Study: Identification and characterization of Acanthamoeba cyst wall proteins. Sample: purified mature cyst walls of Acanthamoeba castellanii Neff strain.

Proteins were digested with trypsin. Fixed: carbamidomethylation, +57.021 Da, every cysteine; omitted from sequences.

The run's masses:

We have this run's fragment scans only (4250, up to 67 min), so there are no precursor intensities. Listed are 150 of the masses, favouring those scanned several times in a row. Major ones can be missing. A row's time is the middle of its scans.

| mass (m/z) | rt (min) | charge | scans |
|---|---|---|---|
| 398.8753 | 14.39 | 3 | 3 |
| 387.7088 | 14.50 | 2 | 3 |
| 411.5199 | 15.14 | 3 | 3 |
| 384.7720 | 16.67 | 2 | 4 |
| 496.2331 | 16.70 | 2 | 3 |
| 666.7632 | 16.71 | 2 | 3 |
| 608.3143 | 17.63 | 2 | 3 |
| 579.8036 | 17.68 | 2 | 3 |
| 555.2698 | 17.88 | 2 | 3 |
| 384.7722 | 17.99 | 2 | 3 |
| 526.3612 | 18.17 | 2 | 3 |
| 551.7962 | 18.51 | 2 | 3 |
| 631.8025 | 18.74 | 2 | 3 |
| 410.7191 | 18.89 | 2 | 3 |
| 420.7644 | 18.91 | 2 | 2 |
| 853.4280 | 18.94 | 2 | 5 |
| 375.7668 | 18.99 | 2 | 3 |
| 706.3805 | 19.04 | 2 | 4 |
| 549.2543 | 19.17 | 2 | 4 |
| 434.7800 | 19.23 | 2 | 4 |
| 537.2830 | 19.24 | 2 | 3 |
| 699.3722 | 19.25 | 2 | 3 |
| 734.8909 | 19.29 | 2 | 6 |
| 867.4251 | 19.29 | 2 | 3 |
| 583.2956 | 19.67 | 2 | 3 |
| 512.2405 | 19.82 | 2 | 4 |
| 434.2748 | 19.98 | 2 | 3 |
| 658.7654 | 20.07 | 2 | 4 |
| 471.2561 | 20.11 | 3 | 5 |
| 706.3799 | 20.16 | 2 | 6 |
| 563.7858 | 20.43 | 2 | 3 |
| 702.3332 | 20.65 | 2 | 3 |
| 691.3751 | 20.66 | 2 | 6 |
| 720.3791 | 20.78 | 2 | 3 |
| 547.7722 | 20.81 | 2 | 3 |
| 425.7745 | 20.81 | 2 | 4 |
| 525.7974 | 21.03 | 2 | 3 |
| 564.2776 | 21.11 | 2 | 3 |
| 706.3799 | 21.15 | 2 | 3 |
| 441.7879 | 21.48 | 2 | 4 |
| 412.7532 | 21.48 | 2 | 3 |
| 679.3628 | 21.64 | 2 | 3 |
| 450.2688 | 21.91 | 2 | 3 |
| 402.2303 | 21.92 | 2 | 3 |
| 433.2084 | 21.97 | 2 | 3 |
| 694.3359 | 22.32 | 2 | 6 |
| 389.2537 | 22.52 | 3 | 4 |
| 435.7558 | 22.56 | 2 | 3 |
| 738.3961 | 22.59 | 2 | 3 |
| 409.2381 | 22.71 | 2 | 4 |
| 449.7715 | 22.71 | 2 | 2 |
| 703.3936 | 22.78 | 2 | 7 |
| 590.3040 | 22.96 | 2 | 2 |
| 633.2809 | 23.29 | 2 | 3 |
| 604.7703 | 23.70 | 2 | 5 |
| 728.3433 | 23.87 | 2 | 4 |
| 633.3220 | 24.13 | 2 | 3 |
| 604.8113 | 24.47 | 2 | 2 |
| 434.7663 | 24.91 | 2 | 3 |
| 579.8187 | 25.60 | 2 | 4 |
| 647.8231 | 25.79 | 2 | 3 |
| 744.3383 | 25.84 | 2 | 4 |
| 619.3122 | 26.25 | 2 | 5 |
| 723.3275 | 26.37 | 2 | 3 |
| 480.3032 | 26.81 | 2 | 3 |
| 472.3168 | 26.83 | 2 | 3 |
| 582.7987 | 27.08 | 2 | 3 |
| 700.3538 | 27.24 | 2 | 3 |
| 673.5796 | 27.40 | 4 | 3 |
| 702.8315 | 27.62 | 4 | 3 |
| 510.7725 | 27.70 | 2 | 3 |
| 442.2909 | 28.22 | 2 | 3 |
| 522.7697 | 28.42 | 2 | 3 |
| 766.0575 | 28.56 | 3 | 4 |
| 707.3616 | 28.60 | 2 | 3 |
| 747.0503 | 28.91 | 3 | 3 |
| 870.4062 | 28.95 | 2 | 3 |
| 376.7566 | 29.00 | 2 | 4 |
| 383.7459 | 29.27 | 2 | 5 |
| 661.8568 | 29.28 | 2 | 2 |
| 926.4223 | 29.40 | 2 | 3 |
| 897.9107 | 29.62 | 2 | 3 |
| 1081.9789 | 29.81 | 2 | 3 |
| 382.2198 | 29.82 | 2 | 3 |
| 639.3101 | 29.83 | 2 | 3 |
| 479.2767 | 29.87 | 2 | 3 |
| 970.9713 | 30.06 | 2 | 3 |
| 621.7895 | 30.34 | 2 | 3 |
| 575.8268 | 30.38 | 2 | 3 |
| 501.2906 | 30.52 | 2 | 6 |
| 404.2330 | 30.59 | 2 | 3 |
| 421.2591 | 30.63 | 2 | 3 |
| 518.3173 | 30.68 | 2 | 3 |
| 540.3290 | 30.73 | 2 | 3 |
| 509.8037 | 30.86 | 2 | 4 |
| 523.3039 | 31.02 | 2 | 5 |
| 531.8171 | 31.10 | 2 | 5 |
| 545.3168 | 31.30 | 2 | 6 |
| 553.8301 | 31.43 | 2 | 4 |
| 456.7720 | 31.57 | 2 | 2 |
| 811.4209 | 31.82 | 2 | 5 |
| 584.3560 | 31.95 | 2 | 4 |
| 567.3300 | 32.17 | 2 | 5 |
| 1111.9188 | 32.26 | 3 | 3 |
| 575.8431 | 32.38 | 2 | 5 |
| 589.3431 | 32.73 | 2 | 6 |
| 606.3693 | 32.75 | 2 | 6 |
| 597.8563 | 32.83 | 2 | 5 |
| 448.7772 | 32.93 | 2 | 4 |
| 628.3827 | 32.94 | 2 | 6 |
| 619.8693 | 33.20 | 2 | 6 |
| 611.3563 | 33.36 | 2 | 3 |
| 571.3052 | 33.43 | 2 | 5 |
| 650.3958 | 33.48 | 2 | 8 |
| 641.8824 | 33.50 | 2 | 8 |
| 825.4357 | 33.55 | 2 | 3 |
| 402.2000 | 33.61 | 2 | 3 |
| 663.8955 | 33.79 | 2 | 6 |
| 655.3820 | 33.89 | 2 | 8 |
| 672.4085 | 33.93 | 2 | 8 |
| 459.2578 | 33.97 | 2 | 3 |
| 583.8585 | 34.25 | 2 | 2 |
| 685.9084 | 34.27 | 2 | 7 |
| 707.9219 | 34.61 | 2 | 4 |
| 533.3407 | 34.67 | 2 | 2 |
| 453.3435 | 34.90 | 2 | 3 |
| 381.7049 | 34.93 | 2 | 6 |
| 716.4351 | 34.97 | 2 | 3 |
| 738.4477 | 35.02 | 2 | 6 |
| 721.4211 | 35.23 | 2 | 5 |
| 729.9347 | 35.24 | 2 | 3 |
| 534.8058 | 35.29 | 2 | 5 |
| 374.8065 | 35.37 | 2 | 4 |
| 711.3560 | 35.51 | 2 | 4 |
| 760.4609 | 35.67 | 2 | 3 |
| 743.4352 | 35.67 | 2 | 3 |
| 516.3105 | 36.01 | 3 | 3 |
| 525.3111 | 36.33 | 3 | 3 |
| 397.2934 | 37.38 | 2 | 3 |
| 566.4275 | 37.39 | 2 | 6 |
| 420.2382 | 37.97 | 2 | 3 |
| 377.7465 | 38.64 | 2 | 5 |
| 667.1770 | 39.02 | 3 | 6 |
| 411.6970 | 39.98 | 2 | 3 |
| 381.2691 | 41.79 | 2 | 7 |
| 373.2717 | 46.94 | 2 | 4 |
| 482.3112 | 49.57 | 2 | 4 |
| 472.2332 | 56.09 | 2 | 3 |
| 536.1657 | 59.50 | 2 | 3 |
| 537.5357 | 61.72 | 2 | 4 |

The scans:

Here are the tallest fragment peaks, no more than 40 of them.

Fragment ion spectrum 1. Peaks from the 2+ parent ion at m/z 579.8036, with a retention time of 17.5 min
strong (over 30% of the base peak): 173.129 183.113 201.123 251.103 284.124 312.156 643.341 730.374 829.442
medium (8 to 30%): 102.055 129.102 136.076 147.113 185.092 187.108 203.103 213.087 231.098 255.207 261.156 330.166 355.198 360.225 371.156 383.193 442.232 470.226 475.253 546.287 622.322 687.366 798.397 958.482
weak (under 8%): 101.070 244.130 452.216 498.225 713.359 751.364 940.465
Proposed sequence: VTEVSPADVNK
Confidence: 99%
Other contenders: -
Labelled peaks: immonium E 102.055, y1-18 129.102, y1 147.113, a2 173.129, b2-18 183.113, int. SP 185.092, int. VS 187.108, b2 201.123, int. TE-28 203.103, int. TE-18 213.087, int. TE 231.098, y2-17 244.130, y2 261.156, int. PAD 284.124, b3-18 312.156, b3 330.166, int. VSPA 355.198, y3 360.225, int. SPAD 371.156, int. PADV 383.193, y4 475.253, y5 546.287, y6 643.341, y7 730.374, y8 829.442, y9 958.482

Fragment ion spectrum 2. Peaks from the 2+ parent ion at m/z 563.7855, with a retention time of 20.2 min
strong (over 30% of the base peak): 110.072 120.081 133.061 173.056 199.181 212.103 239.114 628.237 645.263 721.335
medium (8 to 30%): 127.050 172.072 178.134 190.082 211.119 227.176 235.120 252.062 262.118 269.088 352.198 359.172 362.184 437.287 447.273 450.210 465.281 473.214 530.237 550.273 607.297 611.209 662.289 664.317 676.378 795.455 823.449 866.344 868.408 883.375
Proposed sequence: IITHPNFNGN
Confidence: 99%
Other contenders: -
Labelled peaks: immonium H 110.072, immonium F 120.081, y1 133.061, y2-18 172.072, y2-17 173.056, y2 190.082, a2 199.181, int. TH-28 211.119, int. PN 212.103, b2 227.176, int. HP 235.120, int. TH 239.114, int. NF 262.118, int. ITH 352.198, int. PNF 359.172, a4 437.287, b4-18 447.273, int. THPN 450.210, b4 465.281, int. PNFN 473.214, int. PNFNG 530.237, y6-17 645.263, y6 662.289, b6 676.378, a7 795.455, b7 823.449, y8-17 883.375

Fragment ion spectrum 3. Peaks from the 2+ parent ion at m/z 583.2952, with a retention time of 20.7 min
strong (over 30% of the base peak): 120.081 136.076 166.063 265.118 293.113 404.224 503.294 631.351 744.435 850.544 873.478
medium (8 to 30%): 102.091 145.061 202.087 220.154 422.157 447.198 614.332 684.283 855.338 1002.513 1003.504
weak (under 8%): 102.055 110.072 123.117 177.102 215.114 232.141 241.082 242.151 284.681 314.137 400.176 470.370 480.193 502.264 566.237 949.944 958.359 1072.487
Proposed sequence: YEELQVTAGR
Confidence: 99%
Other contenders: -
Labelled peaks: immonium E 102.055, immonium Y 136.076, y2-17 215.114, y2 232.141, int. LQ 242.151, a2 265.118, b2 293.113, y4 404.224, b3 422.157, y5 503.294, y6 631.351, y7 744.435, y8 873.478, y9 1002.513

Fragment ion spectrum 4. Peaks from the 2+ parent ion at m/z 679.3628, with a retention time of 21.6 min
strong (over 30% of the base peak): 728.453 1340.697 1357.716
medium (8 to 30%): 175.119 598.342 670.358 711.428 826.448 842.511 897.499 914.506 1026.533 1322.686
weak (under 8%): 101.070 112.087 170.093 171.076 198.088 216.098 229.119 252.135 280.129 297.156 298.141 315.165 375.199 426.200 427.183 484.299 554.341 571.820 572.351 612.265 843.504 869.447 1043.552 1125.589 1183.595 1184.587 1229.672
Proposed sequence: QSVEADINGLRR
Confidence: 99%
Other contenders: -
Labelled peaks: a1 101.070, immonium R-17 112.087, y1 175.119, b2-18 198.088, b2 216.098, int. VE 229.119, b3-18 297.156, b3-17 298.141, b3 315.165, b4-18 426.200, b4-17 427.183, y4-17 484.299, y10^2+ 571.820, y5-17 598.342, b6-18 612.265, precursor-18^2+ 670.358, y6-17 711.428, y6 728.453, y7-17 826.448, y8-17 897.499, y8 914.506, y9-17 1026.533, y9 1043.552, y10-17 1125.589, b11 1183.595, y11 1229.672, precursor 1357.716

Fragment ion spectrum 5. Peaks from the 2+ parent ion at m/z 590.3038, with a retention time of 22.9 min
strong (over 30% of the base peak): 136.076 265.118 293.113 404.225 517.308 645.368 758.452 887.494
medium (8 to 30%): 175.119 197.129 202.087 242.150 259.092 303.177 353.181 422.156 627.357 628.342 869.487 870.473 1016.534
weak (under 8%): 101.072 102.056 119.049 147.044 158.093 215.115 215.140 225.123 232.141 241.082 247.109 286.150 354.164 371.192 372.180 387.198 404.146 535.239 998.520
Proposed sequence: YEELQITAGR
Confidence: 99%
Other contenders: -
Labelled peaks: immonium Q 101.072, immonium E 102.056, immonium Y 136.076, y1-17 158.093, y1 175.119, int. IT-18 197.129, y2-17 215.115, int. IT 215.140, y2 232.141, int. EE-18 241.082, int. LQ 242.150, int. EE 259.092, a2 265.118, y3-17 286.150, b2 293.113, y3 303.177, int. ELQ-18 353.181, int. ELQ 371.192, y4-17 387.198, b3-18 404.146, y4 404.225, b3 422.156, y5 517.308, b4 535.239, y6-18 627.357, y6-17 628.342, y6 645.368, y7 758.452, y8-18 869.487, y8-17 870.473, y8 887.494, y9-18 998.520, y9 1016.534

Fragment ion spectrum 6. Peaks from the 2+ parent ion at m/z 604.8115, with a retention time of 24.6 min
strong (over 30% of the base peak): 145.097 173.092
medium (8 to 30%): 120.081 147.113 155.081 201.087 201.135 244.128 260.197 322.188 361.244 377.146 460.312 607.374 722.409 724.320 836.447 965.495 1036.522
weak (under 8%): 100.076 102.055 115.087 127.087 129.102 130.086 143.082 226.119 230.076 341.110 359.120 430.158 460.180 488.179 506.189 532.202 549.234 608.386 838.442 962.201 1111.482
Proposed sequence: TAAENDFVTLK
Confidence: 99%
Other contenders: -
Labelled peaks: immonium E 102.055, int. AA-28 115.087, immonium F 120.081, y1-18 129.102, y1-17 130.086, int. AA 143.082, a2 145.097, y1 147.113, b2-18 155.081, b2 173.092, int. AE 201.087, b3-18 226.119, int. ND 230.076, b3 244.128, y2 260.197, int. END-18 341.110, int. END 359.120, y3 361.244, int. NDF 377.146, int. AEND 430.158, y4 460.312, int. ENDF 506.189, y5 607.374, y6 722.409, y7 836.447, y8 965.495, y9 1036.522

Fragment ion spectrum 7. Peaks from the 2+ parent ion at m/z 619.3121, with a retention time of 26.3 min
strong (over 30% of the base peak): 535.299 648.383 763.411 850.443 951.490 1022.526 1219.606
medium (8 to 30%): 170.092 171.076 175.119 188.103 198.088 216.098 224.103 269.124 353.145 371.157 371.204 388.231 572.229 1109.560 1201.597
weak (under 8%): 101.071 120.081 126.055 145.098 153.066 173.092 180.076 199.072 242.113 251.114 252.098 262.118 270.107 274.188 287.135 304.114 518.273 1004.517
Proposed sequence: QSATSDLFNVR
Confidence: 99%
Other contenders: -
Labelled peaks: a1 101.071, immonium F 120.081, int. AT-28 145.098, int. AT 173.092, y1 175.119, a2 188.103, b2-18 198.088, b2-17 199.072, b2 216.098, int. FN 262.118, b3-18 269.124, b3-17 270.107, y2 274.188, b3 287.135, int. TSD 304.114, b4-17 371.157, y3-17 371.204, y3 388.231, y4-17 518.273, y4 535.299, b6-18 572.229, y5 648.383, y6 763.411, y7 850.443, y8 951.490, y9-18 1004.517, y9 1022.526, y10 1109.560

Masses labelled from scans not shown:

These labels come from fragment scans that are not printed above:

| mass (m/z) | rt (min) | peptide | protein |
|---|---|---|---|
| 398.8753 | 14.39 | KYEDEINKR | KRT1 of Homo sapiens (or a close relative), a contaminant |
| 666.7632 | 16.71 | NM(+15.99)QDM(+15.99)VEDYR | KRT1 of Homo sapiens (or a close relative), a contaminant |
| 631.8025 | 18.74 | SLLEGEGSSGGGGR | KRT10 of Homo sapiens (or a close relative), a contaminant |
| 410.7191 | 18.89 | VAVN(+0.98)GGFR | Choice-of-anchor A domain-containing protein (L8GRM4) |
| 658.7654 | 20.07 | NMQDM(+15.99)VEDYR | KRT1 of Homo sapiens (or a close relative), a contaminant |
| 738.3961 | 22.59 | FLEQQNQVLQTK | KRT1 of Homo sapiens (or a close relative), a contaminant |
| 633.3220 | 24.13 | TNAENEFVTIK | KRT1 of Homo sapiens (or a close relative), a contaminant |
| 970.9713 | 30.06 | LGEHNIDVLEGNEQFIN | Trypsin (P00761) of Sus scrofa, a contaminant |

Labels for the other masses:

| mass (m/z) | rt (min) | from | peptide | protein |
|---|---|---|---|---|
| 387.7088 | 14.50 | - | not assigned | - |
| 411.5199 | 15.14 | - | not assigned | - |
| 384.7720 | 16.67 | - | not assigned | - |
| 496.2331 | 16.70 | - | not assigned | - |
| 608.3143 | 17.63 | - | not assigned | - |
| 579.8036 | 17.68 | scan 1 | VTEVSPADVNK | Choice-of-anchor A domain-containing protein (L8GRM4) |
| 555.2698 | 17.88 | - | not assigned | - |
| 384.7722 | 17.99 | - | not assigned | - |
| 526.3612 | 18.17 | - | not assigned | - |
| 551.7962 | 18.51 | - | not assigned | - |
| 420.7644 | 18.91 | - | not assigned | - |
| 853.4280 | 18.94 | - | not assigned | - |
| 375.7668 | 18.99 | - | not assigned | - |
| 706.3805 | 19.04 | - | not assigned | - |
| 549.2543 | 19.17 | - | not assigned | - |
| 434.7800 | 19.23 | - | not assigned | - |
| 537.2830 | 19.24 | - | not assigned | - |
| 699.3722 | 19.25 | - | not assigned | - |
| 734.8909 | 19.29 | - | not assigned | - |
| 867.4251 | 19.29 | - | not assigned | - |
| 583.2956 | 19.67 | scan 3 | YEELQVTAGR | KRT6A of Homo sapiens (or a close relative), a contaminant |
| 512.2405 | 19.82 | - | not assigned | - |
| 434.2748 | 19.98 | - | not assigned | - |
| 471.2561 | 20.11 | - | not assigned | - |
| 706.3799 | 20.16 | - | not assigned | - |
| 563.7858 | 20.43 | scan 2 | IITHPNFNGN | Trypsin (P00761) of Sus scrofa, a contaminant |
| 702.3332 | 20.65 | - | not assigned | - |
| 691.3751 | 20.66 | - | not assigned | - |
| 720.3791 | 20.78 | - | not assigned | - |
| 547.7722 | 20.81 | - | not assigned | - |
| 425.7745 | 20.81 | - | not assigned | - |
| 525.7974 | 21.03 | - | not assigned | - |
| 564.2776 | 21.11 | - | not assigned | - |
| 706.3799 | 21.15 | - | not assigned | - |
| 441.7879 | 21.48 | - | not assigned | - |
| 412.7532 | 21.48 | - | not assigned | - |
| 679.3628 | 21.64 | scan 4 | QSVEADINGLRR | KRT10 of Homo sapiens (or a close relative), a contaminant |
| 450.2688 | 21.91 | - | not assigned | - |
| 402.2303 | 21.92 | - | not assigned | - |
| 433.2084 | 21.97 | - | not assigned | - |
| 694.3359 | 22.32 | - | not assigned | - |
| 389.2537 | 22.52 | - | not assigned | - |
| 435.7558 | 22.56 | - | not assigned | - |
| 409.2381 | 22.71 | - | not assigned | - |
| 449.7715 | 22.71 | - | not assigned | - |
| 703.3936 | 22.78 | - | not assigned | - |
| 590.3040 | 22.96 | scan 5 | YEELQITAGR | KRT1 of Homo sapiens (or a close relative), a contaminant |
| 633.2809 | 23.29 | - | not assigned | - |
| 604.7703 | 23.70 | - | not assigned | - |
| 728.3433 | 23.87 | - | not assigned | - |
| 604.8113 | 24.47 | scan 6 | TAAENDFVTLK | KRT2 of Homo sapiens (or a close relative), a contaminant |
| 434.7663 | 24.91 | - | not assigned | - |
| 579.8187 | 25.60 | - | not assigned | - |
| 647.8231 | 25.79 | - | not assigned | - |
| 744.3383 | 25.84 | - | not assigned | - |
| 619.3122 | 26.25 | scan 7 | QSATSDLFNVR | Carbohydrate binding domain cbm49 protein (L8GK98) |
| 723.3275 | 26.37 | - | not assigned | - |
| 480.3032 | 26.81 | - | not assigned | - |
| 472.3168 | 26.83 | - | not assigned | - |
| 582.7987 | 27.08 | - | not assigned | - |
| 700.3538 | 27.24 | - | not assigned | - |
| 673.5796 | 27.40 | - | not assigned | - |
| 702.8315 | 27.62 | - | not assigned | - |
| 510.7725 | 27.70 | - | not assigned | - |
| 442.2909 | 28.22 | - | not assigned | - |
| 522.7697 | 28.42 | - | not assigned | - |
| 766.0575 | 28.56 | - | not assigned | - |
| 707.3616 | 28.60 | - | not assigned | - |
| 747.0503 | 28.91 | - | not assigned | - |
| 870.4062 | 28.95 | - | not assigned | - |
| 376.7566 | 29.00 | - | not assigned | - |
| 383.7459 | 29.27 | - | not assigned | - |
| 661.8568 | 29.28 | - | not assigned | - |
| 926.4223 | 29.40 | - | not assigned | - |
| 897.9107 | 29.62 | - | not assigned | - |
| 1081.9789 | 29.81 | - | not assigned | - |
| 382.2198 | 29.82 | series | probably an ethoxylated polymer, one of a series 44.026 Da apart in neutral mass | - |
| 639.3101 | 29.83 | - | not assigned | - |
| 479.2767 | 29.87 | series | probably an ethoxylated polymer, one of a series 44.026 Da apart in neutral mass | - |
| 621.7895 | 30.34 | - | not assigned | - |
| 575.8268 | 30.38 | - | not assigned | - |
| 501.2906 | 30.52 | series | probably an ethoxylated polymer, one of a series 44.026 Da apart in neutral mass | - |
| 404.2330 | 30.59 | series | probably an ethoxylated polymer, one of a series 44.026 Da apart in neutral mass | - |
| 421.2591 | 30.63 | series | probably an ethoxylated polymer, one of a series 44.026 Da apart in neutral mass | - |
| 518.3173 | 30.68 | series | probably an ethoxylated polymer, one of a series 44.026 Da apart in neutral mass | - |
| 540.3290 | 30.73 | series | probably an ethoxylated polymer, one of a series 44.026 Da apart in neutral mass | - |
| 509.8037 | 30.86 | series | probably an ethoxylated polymer, one of a series 44.026 Da apart in neutral mass | - |
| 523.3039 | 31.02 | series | probably an ethoxylated polymer, one of a series 44.026 Da apart in neutral mass | - |
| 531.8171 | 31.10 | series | probably an ethoxylated polymer, one of a series 44.026 Da apart in neutral mass | - |
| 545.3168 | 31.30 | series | probably an ethoxylated polymer, one of a series 44.026 Da apart in neutral mass | - |
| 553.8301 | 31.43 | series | probably an ethoxylated polymer, one of a series 44.026 Da apart in neutral mass | - |
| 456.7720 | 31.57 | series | probably an ethoxylated polymer, one of a series 44.026 Da apart in neutral mass | - |
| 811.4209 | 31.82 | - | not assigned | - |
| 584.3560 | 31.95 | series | probably an ethoxylated polymer, one of a series 44.026 Da apart in neutral mass | - |
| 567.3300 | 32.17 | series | probably an ethoxylated polymer, one of a series 44.026 Da apart in neutral mass | - |
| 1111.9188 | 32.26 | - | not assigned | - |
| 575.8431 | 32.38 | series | probably an ethoxylated polymer, one of a series 44.026 Da apart in neutral mass | - |
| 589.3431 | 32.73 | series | probably an ethoxylated polymer, one of a series 44.026 Da apart in neutral mass | - |
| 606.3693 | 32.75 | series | probably an ethoxylated polymer, one of a series 44.026 Da apart in neutral mass | - |
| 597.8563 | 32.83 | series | probably an ethoxylated polymer, one of a series 44.026 Da apart in neutral mass | - |
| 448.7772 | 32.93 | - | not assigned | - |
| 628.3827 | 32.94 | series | probably an ethoxylated polymer, one of a series 44.026 Da apart in neutral mass | - |
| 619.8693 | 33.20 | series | probably an ethoxylated polymer, one of a series 44.026 Da apart in neutral mass | - |
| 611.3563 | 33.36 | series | probably an ethoxylated polymer, one of a series 44.026 Da apart in neutral mass | - |
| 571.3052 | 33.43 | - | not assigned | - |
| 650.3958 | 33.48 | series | probably an ethoxylated polymer, one of a series 44.026 Da apart in neutral mass | - |
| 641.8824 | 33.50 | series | probably an ethoxylated polymer, one of a series 44.026 Da apart in neutral mass | - |
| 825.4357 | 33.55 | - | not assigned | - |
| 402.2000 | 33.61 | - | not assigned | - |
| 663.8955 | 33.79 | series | probably an ethoxylated polymer, one of a series 44.026 Da apart in neutral mass | - |
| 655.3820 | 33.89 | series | probably an ethoxylated polymer, one of a series 44.026 Da apart in neutral mass | - |
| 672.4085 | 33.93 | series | probably an ethoxylated polymer, one of a series 44.026 Da apart in neutral mass | - |
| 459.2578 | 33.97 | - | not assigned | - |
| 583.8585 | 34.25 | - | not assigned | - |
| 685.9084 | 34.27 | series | probably an ethoxylated polymer, one of a series 44.026 Da apart in neutral mass | - |
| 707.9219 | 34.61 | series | probably an ethoxylated polymer, one of a series 44.026 Da apart in neutral mass | - |
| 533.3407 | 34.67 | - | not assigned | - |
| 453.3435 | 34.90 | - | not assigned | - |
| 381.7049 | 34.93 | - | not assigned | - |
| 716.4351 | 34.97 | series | probably an ethoxylated polymer, one of a series 44.026 Da apart in neutral mass | - |
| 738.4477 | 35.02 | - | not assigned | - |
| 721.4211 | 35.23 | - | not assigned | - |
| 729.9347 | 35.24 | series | probably an ethoxylated polymer, one of a series 44.026 Da apart in neutral mass | - |
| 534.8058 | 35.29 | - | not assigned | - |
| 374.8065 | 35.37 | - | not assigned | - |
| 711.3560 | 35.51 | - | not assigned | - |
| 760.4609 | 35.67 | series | probably an ethoxylated polymer, one of a series 44.026 Da apart in neutral mass | - |
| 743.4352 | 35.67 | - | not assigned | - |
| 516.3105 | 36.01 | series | probably an ethoxylated polymer, one of a series 44.026 Da apart in neutral mass | - |
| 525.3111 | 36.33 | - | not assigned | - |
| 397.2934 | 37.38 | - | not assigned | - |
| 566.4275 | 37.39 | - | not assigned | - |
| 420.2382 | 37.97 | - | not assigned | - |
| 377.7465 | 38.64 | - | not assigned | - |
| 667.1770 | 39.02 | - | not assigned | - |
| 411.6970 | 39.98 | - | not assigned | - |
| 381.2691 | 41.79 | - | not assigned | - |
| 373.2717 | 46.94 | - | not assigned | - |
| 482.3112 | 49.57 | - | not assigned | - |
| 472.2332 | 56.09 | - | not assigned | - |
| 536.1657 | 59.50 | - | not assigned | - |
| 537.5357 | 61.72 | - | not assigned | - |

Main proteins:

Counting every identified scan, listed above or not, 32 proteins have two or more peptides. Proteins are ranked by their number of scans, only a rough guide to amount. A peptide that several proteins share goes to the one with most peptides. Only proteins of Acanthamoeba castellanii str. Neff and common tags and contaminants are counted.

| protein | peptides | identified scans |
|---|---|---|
| Keratin, type II cytoskeletal 1 (KRT1, P04264, Homo sapiens), a common contaminant | 42 | 72 |
| Trypsin (P00761, Sus scrofa), a common contaminant | 12 | 65 |
| Keratin, type I cytoskeletal 10 (KRT10, P13645, Homo sapiens), a common contaminant | 32 | 59 |
| Keratin, type II cytoskeletal 2 epidermal (KRT2, P35908, Homo sapiens), a common contaminant | 28 | 43 |
| Carbohydrate binding domain cbm49 protein (ACA1_245650, L8GK98) | 7 | 34 |
| Keratin, type I cytoskeletal 9 (KRT9, P35527, Homo sapiens), a common contaminant | 20 | 27 |
| Choice-of-anchor A domain-containing protein (ACA1_164810, L8GRM4) | 9 | 22 |
| Keratin, type II cytoskeletal 5 (KRT5, P13647, Homo sapiens), a common contaminant | 18 | 20 |
| Eukaryotic porin protein (ACA1_105930, L8GMR7) | 10 | 13 |
| Keratin, type I cytoskeletal 14 (KRT14, P02533, Homo sapiens), a common contaminant | 12 | 12 |
| Twinarginine translocation pathway protein, putative (ACA1_068450, L8HFQ2) | 7 | 8 |
| Albumin (ALB, P02769, Bos taurus), a common contaminant | 7 | 7 |
| Lysozyme C (LYZ, P00698, Gallus gallus), a common contaminant | 7 | 7 |
| Polymorphic outer membrane protein (ACA1_068630, L8HCK8) | 3 | 7 |
| Keratin, type II cytoskeletal 6A (KRT6A, P02538, Homo sapiens), a common contaminant | 5 | 5 |
| Alpha-2-HS-glycoprotein (AHSG, P12763, Bos taurus), a common contaminant | 5 | 5 |
| Cell wall anchor domain containing protein (ACA1_090200, L8GUW8) | 4 | 5 |
| Uncharacterized protein (ACA1_394280, L8H0E7) | 2 | 5 |
| Keratin, type I cytoskeletal 16 (KRT16, P08779, Homo sapiens), a common contaminant | 4 | 4 |
| Uncharacterized protein (ACA1_374130, L8GJH8) | 4 | 4 |
| Uncharacterized protein (ACA1_188370, L8GRT8) | 3 | 3 |
| Uncharacterized protein (ACA1_074730, L8HHH3) | 3 | 3 |
| IgA-specific serine endopeptidase (ACA1_188350, L8GSH0) | 2 | 2 |
| Carbohydrate binding domain cbm49 protein (ACA1_061050, L8GWP4) | 2 | 2 |
| Actin-1, putative (ACA1_036280, L8HCZ7) | 2 | 2 |
| Uncharacterized protein (ACA1_149440, L8HEE2) | 2 | 2 |
| Peroxidase (ACA1_103630, L8GCR8) | 2 | 2 |
| Uncharacterized protein (ACA1_117050, L8H4T8) | 2 | 2 |
| Kazaltype serine protease inhibitor domain containing protein (ACA1_291610, L8HL02) | 2 | 2 |
| Uncharacterized protein (ACA1_306820, L8GRX4) | 2 | 2 |
| Fascin subfamily protein (ACA1_234030, L8H129) | 2 | 2 |
| Uncharacterized protein (ACA1_376780, L8HHM4) | 2 | 2 |